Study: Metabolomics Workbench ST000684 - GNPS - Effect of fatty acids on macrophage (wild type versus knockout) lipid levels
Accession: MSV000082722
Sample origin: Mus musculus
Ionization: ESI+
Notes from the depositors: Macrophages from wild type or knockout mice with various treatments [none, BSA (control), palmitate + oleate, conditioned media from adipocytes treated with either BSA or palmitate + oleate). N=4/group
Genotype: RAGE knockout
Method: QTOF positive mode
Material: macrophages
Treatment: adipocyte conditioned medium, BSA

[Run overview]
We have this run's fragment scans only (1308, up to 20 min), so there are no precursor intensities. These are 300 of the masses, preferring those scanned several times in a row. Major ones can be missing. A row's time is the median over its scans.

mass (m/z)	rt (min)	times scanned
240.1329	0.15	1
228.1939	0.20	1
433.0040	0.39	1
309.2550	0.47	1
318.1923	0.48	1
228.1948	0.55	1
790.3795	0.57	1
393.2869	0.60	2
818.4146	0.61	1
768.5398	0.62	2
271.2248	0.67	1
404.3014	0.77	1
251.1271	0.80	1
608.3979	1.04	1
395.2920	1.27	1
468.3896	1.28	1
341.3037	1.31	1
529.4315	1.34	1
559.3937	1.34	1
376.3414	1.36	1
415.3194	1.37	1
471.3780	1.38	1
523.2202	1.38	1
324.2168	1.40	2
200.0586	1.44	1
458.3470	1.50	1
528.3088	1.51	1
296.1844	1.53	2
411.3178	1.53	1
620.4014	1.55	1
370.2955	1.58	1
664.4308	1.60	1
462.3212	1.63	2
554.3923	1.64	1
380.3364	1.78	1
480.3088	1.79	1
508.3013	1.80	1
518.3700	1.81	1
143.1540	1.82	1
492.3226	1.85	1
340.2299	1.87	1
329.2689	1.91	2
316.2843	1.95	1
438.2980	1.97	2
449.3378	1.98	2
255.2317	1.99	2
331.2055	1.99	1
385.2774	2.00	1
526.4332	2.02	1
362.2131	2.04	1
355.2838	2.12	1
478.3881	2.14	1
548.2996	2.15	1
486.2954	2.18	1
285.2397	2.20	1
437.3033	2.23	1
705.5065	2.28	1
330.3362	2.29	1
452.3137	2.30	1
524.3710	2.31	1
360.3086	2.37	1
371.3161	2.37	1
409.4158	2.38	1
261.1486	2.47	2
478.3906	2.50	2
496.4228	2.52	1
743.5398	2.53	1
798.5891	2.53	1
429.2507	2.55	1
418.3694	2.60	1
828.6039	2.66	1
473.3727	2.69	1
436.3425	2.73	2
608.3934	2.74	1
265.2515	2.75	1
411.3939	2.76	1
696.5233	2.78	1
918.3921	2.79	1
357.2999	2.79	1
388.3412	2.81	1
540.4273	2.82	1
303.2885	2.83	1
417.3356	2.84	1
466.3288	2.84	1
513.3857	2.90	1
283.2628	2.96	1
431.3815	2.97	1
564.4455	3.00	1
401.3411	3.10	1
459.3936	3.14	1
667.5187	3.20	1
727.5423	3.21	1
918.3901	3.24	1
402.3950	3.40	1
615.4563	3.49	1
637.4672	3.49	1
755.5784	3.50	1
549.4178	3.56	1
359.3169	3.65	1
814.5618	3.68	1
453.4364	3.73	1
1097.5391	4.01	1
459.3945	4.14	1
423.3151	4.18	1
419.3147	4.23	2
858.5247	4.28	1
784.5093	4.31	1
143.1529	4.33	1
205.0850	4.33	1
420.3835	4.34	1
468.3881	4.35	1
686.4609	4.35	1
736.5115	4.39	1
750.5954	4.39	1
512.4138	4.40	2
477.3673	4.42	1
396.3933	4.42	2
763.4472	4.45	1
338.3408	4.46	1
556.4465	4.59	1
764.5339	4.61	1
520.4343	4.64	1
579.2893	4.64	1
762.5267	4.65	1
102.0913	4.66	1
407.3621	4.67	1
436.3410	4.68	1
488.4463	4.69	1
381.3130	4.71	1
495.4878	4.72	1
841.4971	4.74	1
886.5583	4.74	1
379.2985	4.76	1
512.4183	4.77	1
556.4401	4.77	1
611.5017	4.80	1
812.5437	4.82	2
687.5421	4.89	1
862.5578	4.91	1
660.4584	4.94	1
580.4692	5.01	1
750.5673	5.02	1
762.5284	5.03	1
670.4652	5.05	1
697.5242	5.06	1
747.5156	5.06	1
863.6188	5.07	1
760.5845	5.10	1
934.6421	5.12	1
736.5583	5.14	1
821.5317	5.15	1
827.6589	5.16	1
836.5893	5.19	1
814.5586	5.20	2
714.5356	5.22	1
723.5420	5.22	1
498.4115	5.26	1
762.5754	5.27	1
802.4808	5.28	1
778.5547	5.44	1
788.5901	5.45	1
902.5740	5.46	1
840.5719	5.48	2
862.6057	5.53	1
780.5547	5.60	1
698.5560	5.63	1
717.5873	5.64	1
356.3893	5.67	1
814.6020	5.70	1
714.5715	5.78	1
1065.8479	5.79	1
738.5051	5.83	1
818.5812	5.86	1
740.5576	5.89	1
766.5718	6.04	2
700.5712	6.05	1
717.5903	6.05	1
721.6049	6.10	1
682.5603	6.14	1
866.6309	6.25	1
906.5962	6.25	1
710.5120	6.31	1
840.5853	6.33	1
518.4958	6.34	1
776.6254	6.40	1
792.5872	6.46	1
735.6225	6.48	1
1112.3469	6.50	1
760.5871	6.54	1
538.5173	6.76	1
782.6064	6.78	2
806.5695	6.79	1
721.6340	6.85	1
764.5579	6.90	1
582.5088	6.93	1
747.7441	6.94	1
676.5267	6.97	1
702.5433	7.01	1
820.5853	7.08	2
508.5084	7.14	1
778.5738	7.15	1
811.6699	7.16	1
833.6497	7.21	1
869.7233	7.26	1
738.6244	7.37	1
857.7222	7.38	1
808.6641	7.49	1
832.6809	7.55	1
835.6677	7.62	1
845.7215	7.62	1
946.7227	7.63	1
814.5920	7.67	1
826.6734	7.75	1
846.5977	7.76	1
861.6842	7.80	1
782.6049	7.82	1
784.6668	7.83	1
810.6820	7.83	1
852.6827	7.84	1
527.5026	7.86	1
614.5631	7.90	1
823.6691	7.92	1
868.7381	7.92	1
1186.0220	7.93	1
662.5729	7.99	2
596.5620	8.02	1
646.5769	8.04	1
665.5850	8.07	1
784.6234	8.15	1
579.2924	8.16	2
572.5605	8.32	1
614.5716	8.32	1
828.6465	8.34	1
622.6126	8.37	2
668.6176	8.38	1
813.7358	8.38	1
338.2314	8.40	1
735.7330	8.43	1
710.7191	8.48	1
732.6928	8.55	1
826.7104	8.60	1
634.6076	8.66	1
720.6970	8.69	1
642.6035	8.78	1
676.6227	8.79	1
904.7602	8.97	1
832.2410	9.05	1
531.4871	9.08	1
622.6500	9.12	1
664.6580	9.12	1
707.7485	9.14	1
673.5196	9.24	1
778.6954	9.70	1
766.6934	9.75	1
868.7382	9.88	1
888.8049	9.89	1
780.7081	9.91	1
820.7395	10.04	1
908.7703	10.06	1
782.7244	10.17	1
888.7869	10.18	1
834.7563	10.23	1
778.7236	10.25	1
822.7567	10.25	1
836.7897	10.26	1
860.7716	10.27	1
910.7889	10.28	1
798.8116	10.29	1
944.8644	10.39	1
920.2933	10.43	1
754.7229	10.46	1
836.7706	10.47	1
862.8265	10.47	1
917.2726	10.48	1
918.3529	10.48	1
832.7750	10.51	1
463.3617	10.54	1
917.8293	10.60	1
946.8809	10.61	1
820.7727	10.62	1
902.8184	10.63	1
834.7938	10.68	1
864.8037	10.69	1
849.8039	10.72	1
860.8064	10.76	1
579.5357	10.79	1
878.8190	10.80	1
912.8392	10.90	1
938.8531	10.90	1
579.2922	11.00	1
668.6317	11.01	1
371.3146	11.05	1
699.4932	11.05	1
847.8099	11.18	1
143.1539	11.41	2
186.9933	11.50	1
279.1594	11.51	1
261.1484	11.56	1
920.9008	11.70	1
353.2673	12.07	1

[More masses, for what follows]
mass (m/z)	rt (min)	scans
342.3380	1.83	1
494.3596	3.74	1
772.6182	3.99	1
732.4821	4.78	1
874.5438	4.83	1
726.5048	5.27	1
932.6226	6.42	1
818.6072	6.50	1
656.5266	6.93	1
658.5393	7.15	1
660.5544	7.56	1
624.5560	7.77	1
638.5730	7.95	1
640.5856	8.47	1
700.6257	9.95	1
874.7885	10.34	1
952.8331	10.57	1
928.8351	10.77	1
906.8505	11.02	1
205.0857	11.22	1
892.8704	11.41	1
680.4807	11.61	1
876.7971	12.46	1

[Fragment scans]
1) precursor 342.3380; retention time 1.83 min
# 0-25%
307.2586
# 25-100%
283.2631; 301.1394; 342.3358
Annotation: Tentatively hexadecanoylcholine, CCCCCCCCCCCCCCCC(=O)OCC[N+](C)(C)C or a related isomer (C21H44NO2, [M]+). Class: Organonitrogen compounds.
Annotated peaks:
m/z 342.3358 C21H44NO2+ precursor
m/z 283.2631 C18H35O2+

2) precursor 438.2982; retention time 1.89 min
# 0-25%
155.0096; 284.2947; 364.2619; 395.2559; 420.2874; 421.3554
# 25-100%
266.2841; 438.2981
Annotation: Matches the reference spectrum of LPE O-16:1: C21H44NO6P, ion [M+H]+. Compound class: ether lysophosphatidylethanolamine.
Annotated peaks:
m/z 438.2981 C21H45NO6P+ precursor
m/z 420.2874 C21H43NO5P+
m/z 364.2619 C18H39NO4P+
m/z 284.2947 C18H38NO+
m/z 266.2841 C18H36N+
m/z 155.0096 C3H8O5P+

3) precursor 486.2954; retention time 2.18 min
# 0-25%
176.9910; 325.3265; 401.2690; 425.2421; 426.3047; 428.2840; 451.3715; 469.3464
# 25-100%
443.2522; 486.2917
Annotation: Probably LPE O-18:2, C23H46NO6P, as [M+Na]+.
Annotated peaks:
m/z 486.2917 C23H46NNaO6P+ precursor
m/z 443.2522 C21H41NaO6P+
m/z 425.2421 C21H39NaO5P+
m/z 176.9910 C3H7NaO5P+

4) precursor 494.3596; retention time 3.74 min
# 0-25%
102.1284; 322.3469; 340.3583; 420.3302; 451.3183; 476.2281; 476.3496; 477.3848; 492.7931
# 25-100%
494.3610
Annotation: [M+H]+ of LPE O-20:1, C25H52NO6P.
Annotated peaks:
m/z 494.3610 C25H53NO6P+ precursor
m/z 476.3496 C25H51NO5P+
m/z 451.3183 C23H48O6P+
m/z 340.3583 C22H46NO+
m/z 322.3469 C22H44N+
m/z 102.1284 C6H16N+

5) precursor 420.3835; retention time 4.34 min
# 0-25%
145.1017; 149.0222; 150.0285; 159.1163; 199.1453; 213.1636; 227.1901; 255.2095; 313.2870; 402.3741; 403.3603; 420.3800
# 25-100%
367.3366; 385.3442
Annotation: Tentatively CC(C)CCCC(C)C1CCC2C3CC4OC45CC(O)CCC5(C)C3CCC12C or a related isomer (C27H46O2, [M+NH4]+). Class: Steroids and steroid derivatives.
Annotated peaks:
m/z 420.3800 C27H50NO2+ precursor
m/z 402.3741 C27H48NO+
m/z 385.3442 C27H45O+
m/z 367.3366 C27H43+
m/z 213.1636 C16H21+
m/z 159.1163 C12H15+

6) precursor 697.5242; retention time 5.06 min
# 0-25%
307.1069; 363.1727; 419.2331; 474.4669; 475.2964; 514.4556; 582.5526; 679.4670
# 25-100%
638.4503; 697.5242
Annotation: [M+Na]+ of SM 32:1;O2, C37H75N2O6P.
Annotated peaks:
m/z 697.5242 C37H75N2NaO6P+ precursor
m/z 638.4503 C34H66NNaO6P+

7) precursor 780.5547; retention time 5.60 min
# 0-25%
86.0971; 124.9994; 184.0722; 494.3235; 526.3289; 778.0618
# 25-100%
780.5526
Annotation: [M+H]+ of PC 36:5, C44H78NO8P (rule-based lipid annotation). Only the total of carbons and double bonds is known.
Annotated peaks:
m/z 780.5526 C44H79NO8P+ precursor
m/z 494.3235 C24H49NO7P+
m/z 184.0722 C5H15NO4P+
m/z 124.9994 C2H6O4P+

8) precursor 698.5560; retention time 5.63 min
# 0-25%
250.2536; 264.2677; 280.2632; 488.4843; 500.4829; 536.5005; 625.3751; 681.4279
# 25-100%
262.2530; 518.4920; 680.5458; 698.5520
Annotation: A weak lead: HexCer 34:2;O2, C40H75NO8, [M+H]+.
Annotated peaks:
m/z 698.5520 C40H76NO8+ precursor
m/z 680.5458 C40H74NO7+
m/z 536.5005 C34H66NO3+
m/z 518.4920 C34H64NO2+
m/z 500.4829 C34H62NO+
m/z 264.2677 C18H34N+
m/z 262.2530 C18H32N+

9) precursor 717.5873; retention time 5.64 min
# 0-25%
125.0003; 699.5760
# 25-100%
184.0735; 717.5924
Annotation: [M+H]+ of SM 35:1;O2, C40H81N2O6P.
Annotated peaks:
m/z 717.5924 C40H82N2O6P+ precursor
m/z 699.5760 C40H80N2O5P+
m/z 184.0735 C5H15NO4P+

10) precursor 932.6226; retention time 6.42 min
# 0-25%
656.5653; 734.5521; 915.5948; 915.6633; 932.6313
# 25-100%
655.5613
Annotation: [M+NH4]+ of PI 40:4, C49H87O13P (rule-based lipid annotation). Only the total of carbons and double bonds is known.
Annotated peaks:
m/z 932.6313 C49H91NO13P+ precursor
m/z 915.5948 C49H88O13P+
m/z 655.5613 C43H75O4+

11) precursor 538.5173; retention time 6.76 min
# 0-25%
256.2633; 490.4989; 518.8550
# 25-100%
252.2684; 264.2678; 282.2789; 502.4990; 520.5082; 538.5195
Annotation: [M+H]+ of Cer 18:1;O2/16:0, C34H67NO3 (rule-based lipid annotation).
Annotated peaks:
m/z 538.5195 C34H68NO3+ precursor
m/z 520.5082 C34H66NO2+
m/z 502.4990 C34H64NO+
m/z 490.4989 C33H64NO+
m/z 282.2789 C18H36NO+
m/z 264.2678 C18H34N+
m/z 256.2633 C16H34NO+
m/z 252.2684 C17H34N+

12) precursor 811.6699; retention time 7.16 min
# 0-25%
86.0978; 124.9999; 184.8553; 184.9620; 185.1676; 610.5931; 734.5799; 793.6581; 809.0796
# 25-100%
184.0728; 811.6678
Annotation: sphingomyelin; SM 42:3;O2; C47H91N2O6P; [M+H]+.
Annotated peaks:
m/z 811.6678 C47H92N2O6P+ precursor
m/z 793.6581 C47H90N2O5P+
m/z 184.0728 C5H15NO4P+
m/z 124.9999 C2H6O4P+

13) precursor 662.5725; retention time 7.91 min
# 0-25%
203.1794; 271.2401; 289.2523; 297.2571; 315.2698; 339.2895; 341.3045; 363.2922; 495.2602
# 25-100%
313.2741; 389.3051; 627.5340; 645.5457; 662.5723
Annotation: Fragments are those of a diacylglycerol. Mass fits DG 38:4, C41H72O5, as [M+NH4]+.
Annotated peaks:
m/z 662.5723 C41H76NO5+ precursor
m/z 645.5457 C41H73O5+
m/z 627.5340 C41H71O4+
m/z 389.3051 C25H41O3+
m/z 339.2895 C21H39O3+
m/z 315.2698 C22H35O+
m/z 313.2741 C19H37O3+
m/z 297.2571 C22H33+

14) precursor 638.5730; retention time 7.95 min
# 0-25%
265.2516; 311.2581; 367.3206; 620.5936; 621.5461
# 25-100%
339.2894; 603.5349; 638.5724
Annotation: Fragments are those of a diacylglycerol. Mass fits DG 18:1_18:1, C39H72O5, as [M+NH4]+. Chain lengths come from the fragments; sn-positions and double-bond positions are open.
Annotated peaks:
m/z 638.5724 C39H76NO5+ precursor
m/z 621.5461 C39H73O5+
m/z 603.5349 C39H71O4+
m/z 367.3206 C23H43O3+
m/z 339.2894 C21H39O3+
m/z 311.2581 C19H35O3+

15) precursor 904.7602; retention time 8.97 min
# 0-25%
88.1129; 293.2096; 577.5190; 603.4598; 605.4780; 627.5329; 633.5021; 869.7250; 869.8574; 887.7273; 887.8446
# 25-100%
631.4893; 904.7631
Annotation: Tentative: TG 52:4;O2 (C55H98O8, [M+NH4]+). Class: triacylglycerol.
Annotated peaks:
m/z 904.7631 C55H102NO8+ precursor
m/z 887.7273 C55H99O8+
m/z 631.4893 C39H67O6+
m/z 627.5329 C41H71O4+
m/z 605.4780 C37H65O6+
m/z 603.4598 C37H63O6+
m/z 577.5190 C37H69O4+
m/z 293.2096 C18H29O3+

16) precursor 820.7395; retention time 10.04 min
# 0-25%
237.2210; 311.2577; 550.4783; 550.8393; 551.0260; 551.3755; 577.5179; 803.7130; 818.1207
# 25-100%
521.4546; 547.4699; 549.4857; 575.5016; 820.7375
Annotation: Lipid: TG 48:2 (C51H94O6, [M+NH4]+). Sum composition; the individual chains are not resolved.
Annotated peaks:
m/z 820.7375 C51H98NO6+ precursor
m/z 803.7130 C51H95O6+
m/z 577.5179 C37H69O4+
m/z 575.5016 C37H67O4+
m/z 549.4857 C35H65O4+
m/z 547.4699 C35H63O4+
m/z 521.4546 C33H61O4+
m/z 237.2210 C16H29O+

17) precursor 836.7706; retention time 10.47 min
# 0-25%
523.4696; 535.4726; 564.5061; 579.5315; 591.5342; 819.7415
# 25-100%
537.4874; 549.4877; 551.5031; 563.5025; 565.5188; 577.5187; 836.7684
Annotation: Level 3: TG 49:1 | C52H98O6 | [M+NH4]+.
Annotated peaks:
m/z 836.7684 C52H102NO6+ precursor
m/z 819.7415 C52H99O6+
m/z 591.5342 C38H71O4+
m/z 577.5187 C37H69O4+
m/z 565.5188 C36H69O4+
m/z 563.5025 C36H67O4+
m/z 551.5031 C35H67O4+
m/z 549.4877 C35H65O4+
m/z 537.4874 C34H65O4+
m/z 535.4726 C34H63O4+

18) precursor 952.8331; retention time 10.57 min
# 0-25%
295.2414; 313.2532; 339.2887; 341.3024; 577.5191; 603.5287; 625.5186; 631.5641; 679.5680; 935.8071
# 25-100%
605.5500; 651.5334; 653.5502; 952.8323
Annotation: Level 3: TG 58:6 | C61H106O6 | [M+NH4]+. Only the total of carbons and double bonds is known.
Annotated peaks:
m/z 952.8323 C61H110NO6+ precursor
m/z 935.8071 C61H107O6+
m/z 679.5680 C45H75O4+
m/z 653.5502 C43H73O4+
m/z 651.5334 C43H71O4+
m/z 631.5641 C41H75O4+
m/z 625.5186 C41H69O4+
m/z 605.5500 C39H73O4+
m/z 577.5191 C37H69O4+
m/z 341.3024 C21H41O3+
m/z 339.2887 C21H39O3+
m/z 313.2532 C22H33O+
m/z 295.2414 C22H31+

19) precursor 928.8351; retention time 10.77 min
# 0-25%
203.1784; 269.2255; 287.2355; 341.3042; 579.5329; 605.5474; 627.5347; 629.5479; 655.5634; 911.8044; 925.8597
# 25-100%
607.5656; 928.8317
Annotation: Lipid: TG 56:4 (C59H106O6, [M+NH4]+). Only the total of carbons and double bonds is known.
Annotated peaks:
m/z 928.8317 C59H110NO6+ precursor
m/z 911.8044 C59H107O6+
m/z 655.5634 C43H75O4+
m/z 627.5347 C41H71O4+
m/z 607.5656 C39H75O4+
m/z 605.5474 C39H73O4+
m/z 579.5329 C37H71O4+
m/z 341.3042 C21H41O3+
m/z 287.2355 C20H31O+
m/z 269.2255 C20H29+
m/z 203.1784 C15H23+

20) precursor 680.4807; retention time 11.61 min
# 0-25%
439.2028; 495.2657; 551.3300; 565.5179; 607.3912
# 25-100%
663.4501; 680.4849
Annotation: Likely Tris(2,4-di-tert-butylphenyl)phosphate, CC(C)(C)c1ccc(OP(=O)(Oc2ccc(C(C)(C)C)cc2C(C)(C)C)Oc2ccc(C(C)(C)C)cc2C(C)(C)C)c(C(C)(C)C)c1 or a close isomer (C42H63O4P, [M+NH4]+). Class: Organic phosphoric acids and derivatives.
Annotated peaks:
m/z 680.4849 C42H67NO4P+ precursor
m/z 663.4501 C42H64O4P+
m/z 607.3912 C38H56O4P+
m/z 551.3300 C34H48O4P+
m/z 495.2657 C30H40O4P+
Possible structures for C42H63O4P [M+NH4]+ (probability):
Tris(2,4-di-tert-butylphenyl)phosphate, CC(C)(C)c1ccc(OP(=O)(Oc2ccc(C(C)(C)C)cc2C(C)(C)C)Oc2ccc(C(C)(C)C)cc2C(C)(C)C)c(C(C)(C)C)c1 (36%)
tris(3,5-ditert-butylphenyl) phosphate, CC(C)(C)c1cc(OP(=O)(Oc2cc(C(C)(C)C)cc(C(C)(C)C)c2)Oc2cc(C(C)(C)C)cc(C(C)(C)C)c2)cc(C(C)(C)C)c1 (4%)
something else (60%)

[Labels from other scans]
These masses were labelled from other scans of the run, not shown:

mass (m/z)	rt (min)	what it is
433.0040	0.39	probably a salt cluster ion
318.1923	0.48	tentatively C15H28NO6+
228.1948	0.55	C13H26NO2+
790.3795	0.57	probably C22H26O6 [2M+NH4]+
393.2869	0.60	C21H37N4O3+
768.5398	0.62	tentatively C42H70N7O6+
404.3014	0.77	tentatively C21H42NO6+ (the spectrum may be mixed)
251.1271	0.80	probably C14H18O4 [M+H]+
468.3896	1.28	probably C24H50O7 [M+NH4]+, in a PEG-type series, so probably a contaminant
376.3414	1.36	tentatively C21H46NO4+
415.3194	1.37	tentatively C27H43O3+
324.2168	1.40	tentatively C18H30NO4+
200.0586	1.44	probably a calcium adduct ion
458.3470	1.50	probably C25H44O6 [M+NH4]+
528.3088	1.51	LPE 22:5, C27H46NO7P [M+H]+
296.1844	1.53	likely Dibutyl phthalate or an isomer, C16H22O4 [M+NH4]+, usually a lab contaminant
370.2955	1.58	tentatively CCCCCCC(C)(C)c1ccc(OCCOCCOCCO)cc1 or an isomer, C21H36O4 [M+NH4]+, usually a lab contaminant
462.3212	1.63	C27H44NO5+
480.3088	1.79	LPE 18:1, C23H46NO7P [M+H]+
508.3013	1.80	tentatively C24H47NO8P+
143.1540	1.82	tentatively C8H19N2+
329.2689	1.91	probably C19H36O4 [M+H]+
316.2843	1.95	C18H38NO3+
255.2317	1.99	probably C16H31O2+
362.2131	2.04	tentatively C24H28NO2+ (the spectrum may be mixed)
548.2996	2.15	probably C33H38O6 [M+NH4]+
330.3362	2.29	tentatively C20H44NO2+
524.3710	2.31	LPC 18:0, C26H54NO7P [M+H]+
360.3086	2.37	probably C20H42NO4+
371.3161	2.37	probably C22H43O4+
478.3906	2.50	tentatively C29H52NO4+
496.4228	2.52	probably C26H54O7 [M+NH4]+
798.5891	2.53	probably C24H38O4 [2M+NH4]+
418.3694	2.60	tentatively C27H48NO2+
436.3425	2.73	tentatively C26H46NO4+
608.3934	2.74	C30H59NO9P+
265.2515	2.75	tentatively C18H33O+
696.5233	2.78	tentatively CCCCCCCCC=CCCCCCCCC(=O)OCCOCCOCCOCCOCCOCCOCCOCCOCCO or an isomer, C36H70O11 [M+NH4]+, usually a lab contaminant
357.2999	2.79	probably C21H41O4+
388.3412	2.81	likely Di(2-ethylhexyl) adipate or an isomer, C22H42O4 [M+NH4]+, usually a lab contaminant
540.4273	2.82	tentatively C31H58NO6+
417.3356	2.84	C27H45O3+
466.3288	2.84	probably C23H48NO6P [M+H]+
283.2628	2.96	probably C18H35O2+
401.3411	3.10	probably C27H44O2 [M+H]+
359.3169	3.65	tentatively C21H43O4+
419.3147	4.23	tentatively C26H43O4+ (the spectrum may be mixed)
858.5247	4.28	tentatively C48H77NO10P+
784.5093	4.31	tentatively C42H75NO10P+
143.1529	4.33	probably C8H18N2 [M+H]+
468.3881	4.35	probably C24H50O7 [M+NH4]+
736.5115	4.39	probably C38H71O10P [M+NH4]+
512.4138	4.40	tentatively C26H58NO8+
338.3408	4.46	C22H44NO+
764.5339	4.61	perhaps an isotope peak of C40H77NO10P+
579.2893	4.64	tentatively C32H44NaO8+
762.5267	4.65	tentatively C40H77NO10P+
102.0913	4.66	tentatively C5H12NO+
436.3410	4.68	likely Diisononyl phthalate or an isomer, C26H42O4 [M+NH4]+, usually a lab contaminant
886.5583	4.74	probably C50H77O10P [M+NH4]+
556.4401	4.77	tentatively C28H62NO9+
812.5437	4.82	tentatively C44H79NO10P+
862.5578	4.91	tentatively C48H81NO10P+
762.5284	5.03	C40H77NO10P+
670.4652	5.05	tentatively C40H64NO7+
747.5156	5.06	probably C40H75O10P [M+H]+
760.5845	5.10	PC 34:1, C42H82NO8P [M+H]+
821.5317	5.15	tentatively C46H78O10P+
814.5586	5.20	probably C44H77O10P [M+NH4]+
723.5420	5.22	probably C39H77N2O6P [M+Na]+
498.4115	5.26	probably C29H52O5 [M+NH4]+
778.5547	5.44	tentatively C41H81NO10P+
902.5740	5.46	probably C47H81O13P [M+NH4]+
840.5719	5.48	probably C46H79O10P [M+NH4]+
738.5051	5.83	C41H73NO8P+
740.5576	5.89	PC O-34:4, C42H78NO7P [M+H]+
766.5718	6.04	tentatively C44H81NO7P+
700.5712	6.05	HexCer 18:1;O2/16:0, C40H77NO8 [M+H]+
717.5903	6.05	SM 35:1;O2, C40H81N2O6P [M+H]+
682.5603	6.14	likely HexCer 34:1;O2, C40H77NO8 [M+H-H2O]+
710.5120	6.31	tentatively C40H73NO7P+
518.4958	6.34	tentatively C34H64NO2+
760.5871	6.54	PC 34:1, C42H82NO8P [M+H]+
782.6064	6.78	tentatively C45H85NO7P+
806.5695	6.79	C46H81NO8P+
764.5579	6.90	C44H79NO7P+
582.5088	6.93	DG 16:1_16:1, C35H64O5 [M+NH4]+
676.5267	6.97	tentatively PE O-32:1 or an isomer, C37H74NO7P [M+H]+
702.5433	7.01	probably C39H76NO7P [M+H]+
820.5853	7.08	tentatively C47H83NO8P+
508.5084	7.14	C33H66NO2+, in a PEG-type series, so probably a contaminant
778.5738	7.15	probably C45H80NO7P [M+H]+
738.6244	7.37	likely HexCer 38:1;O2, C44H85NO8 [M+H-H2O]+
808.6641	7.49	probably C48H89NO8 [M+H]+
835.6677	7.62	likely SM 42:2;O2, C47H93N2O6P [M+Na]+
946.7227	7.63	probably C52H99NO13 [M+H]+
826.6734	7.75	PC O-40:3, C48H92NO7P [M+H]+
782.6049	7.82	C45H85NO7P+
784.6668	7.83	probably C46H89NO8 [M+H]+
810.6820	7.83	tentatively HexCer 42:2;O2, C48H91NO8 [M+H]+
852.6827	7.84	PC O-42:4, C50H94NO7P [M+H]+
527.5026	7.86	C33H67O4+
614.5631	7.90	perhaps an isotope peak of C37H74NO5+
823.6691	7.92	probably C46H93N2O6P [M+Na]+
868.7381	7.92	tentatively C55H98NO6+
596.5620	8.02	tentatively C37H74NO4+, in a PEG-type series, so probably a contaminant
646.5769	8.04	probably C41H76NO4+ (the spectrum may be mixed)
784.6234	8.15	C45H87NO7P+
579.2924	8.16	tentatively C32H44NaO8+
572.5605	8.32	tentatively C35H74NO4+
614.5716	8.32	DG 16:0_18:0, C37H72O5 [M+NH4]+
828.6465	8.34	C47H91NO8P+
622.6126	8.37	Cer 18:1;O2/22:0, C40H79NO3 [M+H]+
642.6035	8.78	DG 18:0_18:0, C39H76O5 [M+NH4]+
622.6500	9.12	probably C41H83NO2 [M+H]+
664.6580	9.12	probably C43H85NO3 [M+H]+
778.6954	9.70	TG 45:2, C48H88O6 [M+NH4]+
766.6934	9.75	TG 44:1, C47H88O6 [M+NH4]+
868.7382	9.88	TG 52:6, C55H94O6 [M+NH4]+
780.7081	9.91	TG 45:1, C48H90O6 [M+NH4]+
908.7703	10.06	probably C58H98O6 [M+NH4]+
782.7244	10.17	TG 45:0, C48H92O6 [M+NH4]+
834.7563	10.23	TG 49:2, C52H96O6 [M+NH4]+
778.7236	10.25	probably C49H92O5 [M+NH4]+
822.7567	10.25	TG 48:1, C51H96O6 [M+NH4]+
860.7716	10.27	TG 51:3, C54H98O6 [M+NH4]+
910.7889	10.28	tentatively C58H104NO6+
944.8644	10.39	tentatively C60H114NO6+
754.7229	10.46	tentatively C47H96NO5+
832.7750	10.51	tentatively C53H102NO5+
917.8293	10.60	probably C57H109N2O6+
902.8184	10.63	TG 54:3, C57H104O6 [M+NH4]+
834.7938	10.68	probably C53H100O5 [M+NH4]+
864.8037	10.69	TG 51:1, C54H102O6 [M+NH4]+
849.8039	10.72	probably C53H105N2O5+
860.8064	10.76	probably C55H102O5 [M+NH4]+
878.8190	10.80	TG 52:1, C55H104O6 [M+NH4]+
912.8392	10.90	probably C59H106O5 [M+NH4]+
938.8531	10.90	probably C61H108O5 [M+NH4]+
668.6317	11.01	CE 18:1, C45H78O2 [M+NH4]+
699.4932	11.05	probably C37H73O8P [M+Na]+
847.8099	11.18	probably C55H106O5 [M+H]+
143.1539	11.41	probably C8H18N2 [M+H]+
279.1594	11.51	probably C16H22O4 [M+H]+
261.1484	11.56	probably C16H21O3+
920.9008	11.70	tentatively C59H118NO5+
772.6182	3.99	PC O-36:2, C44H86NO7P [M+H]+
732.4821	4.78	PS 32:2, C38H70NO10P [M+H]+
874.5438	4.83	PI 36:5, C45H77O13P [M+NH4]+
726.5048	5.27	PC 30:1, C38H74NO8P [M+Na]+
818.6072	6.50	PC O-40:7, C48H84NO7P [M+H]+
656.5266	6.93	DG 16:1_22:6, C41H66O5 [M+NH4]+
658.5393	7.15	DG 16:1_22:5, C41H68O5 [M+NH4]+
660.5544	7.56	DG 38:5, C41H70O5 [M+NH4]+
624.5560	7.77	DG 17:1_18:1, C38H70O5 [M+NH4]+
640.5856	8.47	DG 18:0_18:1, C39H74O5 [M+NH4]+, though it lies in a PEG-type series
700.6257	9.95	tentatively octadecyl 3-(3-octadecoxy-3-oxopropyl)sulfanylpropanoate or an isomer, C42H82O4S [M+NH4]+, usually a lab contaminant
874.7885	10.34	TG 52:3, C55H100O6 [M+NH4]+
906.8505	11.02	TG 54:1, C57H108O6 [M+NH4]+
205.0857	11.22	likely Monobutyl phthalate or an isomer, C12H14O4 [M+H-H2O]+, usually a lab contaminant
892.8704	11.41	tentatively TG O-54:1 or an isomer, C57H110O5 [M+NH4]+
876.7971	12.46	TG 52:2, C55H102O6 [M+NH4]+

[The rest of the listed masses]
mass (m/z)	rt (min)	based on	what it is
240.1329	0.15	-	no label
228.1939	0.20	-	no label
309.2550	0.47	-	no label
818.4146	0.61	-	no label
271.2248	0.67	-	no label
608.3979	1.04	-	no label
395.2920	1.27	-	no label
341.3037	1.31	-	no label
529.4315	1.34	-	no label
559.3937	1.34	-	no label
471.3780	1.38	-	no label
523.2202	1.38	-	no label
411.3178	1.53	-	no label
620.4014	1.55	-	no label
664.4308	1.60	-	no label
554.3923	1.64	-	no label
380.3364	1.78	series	likely an ethoxylated polymer, one of a series with steps of C2H4O
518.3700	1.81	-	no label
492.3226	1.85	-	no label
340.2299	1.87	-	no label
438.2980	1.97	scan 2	putatively LPE O-16:1, C21H44NO6P [M+H]+
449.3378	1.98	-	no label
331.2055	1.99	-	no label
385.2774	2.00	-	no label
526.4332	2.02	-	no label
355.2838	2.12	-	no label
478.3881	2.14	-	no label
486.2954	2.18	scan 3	likely LPE O-18:2, C23H46NO6P [M+Na]+
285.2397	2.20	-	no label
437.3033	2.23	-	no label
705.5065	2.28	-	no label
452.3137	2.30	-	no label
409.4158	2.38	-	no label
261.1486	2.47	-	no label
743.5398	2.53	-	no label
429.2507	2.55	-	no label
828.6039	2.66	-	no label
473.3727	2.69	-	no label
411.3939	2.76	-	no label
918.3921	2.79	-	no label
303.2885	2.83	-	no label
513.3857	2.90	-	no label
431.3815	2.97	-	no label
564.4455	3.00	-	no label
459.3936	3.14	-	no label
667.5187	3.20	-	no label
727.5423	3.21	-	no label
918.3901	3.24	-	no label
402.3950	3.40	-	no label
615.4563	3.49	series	likely an ethoxylated polymer, one of a series with steps of C2H4O
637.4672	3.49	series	likely an ethoxylated polymer, one of a series with steps of C2H4O
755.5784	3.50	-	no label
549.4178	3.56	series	likely an ethoxylated polymer, one of a series with steps of C2H4O
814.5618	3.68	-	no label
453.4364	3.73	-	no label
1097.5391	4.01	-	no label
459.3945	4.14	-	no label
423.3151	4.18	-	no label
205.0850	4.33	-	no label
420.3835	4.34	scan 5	tentatively CC(C)CCCC(C)C1CCC2C3CC4OC45CC(O)CCC5(C)C3CCC12C or an isomer, C27H46O2 [M+NH4]+
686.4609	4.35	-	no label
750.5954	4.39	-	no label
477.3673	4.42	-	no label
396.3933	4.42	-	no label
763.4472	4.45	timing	probably [M+2Na-H]+ of the molecule that gives 736.5115 (C38H71O10P)
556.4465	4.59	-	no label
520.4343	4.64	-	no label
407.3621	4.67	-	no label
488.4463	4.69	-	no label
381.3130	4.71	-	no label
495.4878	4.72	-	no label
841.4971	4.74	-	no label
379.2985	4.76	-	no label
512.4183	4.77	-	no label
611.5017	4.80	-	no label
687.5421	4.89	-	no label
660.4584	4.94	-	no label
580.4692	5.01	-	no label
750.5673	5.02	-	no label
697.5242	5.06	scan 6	SM 32:1;O2, C37H75N2O6P [M+Na]+
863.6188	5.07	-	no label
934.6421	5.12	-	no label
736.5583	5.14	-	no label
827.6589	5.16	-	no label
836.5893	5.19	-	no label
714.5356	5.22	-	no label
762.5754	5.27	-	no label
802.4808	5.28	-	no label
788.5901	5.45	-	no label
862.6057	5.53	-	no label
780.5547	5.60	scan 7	PC 36:5, C44H78NO8P [M+H]+
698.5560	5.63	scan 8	tentatively HexCer 34:2;O2, C40H75NO8 [M+H]+
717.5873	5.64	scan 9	SM 35:1;O2, C40H81N2O6P [M+H]+
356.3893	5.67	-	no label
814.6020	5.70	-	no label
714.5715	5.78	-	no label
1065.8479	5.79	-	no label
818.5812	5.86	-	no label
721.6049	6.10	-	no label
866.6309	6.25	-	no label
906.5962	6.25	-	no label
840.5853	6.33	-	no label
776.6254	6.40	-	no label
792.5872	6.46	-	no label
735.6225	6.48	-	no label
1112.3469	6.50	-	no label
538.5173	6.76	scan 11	Cer 18:1;O2/16:0, C34H67NO3 [M+H]+
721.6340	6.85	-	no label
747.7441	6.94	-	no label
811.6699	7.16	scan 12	SM 42:3;O2, C47H91N2O6P [M+H]+
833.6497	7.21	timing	probably [M+Na]+ of the molecule that gives 811.6699 (SM 42:3;O2)
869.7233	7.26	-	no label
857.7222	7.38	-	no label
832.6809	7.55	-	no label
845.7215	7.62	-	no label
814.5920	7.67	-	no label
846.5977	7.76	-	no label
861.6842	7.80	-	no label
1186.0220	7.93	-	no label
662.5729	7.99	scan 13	DG 38:4, C41H72O5 [M+NH4]+
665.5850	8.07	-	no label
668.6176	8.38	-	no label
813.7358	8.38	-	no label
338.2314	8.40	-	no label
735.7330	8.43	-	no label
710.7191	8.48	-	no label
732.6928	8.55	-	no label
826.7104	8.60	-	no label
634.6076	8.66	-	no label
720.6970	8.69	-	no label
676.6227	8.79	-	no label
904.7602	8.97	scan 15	tentatively TG 52:4;O2 or an isomer, C55H98O8 [M+NH4]+
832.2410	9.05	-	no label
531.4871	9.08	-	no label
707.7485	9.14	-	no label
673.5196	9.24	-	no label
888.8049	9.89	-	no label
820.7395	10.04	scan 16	TG 48:2, C51H94O6 [M+NH4]+
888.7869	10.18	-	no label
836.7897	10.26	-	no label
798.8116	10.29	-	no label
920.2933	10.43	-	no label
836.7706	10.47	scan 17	TG 49:1, C52H98O6 [M+NH4]+
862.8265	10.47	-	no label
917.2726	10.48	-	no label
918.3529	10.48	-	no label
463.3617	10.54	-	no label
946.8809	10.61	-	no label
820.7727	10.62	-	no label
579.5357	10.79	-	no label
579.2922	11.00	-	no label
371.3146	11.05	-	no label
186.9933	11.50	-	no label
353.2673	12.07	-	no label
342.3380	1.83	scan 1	tentatively hexadecanoylcholine or an isomer, C21H44NO2 [M]+
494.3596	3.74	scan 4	LPE O-20:1, C25H52NO6P [M+H]+
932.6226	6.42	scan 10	PI 40:4, C49H87O13P [M+NH4]+
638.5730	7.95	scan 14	DG 18:1_18:1, C39H72O5 [M+NH4]+
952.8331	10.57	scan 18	TG 58:6, C61H106O6 [M+NH4]+
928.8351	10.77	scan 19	TG 56:4, C59H106O6 [M+NH4]+
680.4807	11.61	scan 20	likely Tris(2,4-di-tert-butylphenyl)phosphate or an isomer, C42H63O4P [M+NH4]+, usually a lab contaminant

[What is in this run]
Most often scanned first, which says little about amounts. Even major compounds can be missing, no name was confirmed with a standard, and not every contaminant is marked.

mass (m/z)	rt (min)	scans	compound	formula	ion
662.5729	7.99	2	DG 38:4	C41H72O5	[M+NH4]+
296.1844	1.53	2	likely Dibutyl phthalate or an isomer, usually a lab contaminant	C16H22O4	[M+NH4]+
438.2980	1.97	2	putatively LPE O-16:1	C21H44NO6P	[M+H]+
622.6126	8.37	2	Cer 18:1;O2/22:0	C40H79NO3	[M+H]+
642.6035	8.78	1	DG 18:0_18:0	C39H76O5	[M+NH4]+
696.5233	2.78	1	tentatively CCCCCCCCC=CCCCCCCCC(=O)OCCOCCOCCOCCOCCOCCOCCOCCOCCO or an isomer, usually a lab contaminant	C36H70O11	[M+NH4]+
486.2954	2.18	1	likely LPE O-18:2	C23H46NO6P	[M+Na]+
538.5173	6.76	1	Cer 18:1;O2/16:0	C34H67NO3	[M+H]+
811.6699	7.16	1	SM 42:3;O2	C47H91N2O6P	[M+H]+
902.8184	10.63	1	TG 54:3	C57H104O6	[M+NH4]+
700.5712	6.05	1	HexCer 18:1;O2/16:0	C40H77NO8	[M+H]+
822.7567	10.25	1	TG 48:1	C51H96O6	[M+NH4]+
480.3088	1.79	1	LPE 18:1	C23H46NO7P	[M+H]+
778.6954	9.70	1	TG 45:2	C48H88O6	[M+NH4]+
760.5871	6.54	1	PC 34:1	C42H82NO8P	[M+H]+
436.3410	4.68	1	likely Diisononyl phthalate or an isomer, usually a lab contaminant	C26H42O4	[M+NH4]+
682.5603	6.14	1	likely HexCer 34:1;O2	C40H77NO8	[M+H-H2O]+
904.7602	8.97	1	tentatively TG 52:4;O2 or an isomer	C55H98O8	[M+NH4]+
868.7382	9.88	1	TG 52:6	C55H94O6	[M+NH4]+
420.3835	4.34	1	tentatively CC(C)CCCC(C)C1CCC2C3CC4OC45CC(O)CCC5(C)C3CCC12C or an isomer	C27H46O2	[M+NH4]+
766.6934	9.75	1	TG 44:1	C47H88O6	[M+NH4]+
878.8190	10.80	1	TG 52:1	C55H104O6	[M+NH4]+
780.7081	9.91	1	TG 45:1	C48H90O6	[M+NH4]+
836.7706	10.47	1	TG 49:1	C52H98O6	[M+NH4]+
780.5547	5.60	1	PC 36:5	C44H78NO8P	[M+H]+
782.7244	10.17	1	TG 45:0	C48H92O6	[M+NH4]+
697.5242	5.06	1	SM 32:1;O2	C37H75N2O6P	[M+Na]+
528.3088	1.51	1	LPE 22:5	C27H46NO7P	[M+H]+
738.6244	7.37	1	likely HexCer 38:1;O2	C44H85NO8	[M+H-H2O]+
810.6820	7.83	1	tentatively HexCer 42:2;O2	C48H91NO8	[M+H]+
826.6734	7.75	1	PC O-40:3	C48H92NO7P	[M+H]+
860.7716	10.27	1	TG 51:3	C54H98O6	[M+NH4]+
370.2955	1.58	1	tentatively CCCCCCC(C)(C)c1ccc(OCCOCCOCCO)cc1 or an isomer, usually a lab contaminant	C21H36O4	[M+NH4]+
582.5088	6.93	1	DG 16:1_16:1	C35H64O5	[M+NH4]+
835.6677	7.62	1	likely SM 42:2;O2	C47H93N2O6P	[M+Na]+
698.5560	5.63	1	tentatively HexCer 34:2;O2	C40H75NO8	[M+H]+
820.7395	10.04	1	TG 48:2	C51H94O6	[M+NH4]+
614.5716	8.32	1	DG 16:0_18:0	C37H72O5	[M+NH4]+
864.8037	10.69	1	TG 51:1	C54H102O6	[M+NH4]+
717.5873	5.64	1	SM 35:1;O2	C40H81N2O6P	[M+H]+
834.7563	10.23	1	TG 49:2	C52H96O6	[M+NH4]+
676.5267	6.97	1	tentatively PE O-32:1 or an isomer	C37H74NO7P	[M+H]+
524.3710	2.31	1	LPC 18:0	C26H54NO7P	[M+H]+
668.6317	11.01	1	CE 18:1	C45H78O2	[M+NH4]+
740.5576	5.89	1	PC O-34:4	C42H78NO7P	[M+H]+
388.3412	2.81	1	likely Di(2-ethylhexyl) adipate or an isomer, usually a lab contaminant	C22H42O4	[M+NH4]+
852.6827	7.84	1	PC O-42:4	C50H94NO7P	[M+H]+
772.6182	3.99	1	PC O-36:2	C44H86NO7P	[M+H]+
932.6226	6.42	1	PI 40:4	C49H87O13P	[M+NH4]+
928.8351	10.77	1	TG 56:4	C59H106O6	[M+NH4]+
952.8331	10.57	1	TG 58:6	C61H106O6	[M+NH4]+
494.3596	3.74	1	LPE O-20:1	C25H52NO6P	[M+H]+
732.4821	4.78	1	PS 32:2	C38H70NO10P	[M+H]+
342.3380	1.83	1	tentatively hexadecanoylcholine or an isomer	C21H44NO2	[M]+
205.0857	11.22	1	likely Monobutyl phthalate or an isomer, usually a lab contaminant	C12H14O4	[M+H-H2O]+
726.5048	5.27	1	PC 30:1	C38H74NO8P	[M+Na]+
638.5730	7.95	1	DG 18:1_18:1	C39H72O5	[M+NH4]+
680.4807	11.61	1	likely Tris(2,4-di-tert-butylphenyl)phosphate or an isomer, usually a lab contaminant	C42H63O4P	[M+NH4]+
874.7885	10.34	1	TG 52:3	C55H100O6	[M+NH4]+
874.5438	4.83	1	PI 36:5	C45H77O13P	[M+NH4]+
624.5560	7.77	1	DG 17:1_18:1	C38H70O5	[M+NH4]+
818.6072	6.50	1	PC O-40:7	C48H84NO7P	[M+H]+
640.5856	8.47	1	DG 18:0_18:1	C39H74O5	[M+NH4]+
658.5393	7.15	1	DG 16:1_22:5	C41H68O5	[M+NH4]+
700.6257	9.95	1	tentatively octadecyl 3-(3-octadecoxy-3-oxopropyl)sulfanylpropanoate or an isomer, usually a lab contaminant	C42H82O4S	[M+NH4]+
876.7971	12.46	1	TG 52:2	C55H102O6	[M+NH4]+
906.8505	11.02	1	TG 54:1	C57H108O6	[M+NH4]+
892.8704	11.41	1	tentatively TG O-54:1 or an isomer	C57H110O5	[M+NH4]+
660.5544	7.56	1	DG 38:5	C41H70O5	[M+NH4]+
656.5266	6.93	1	DG 16:1_22:6	C41H66O5	[M+NH4]+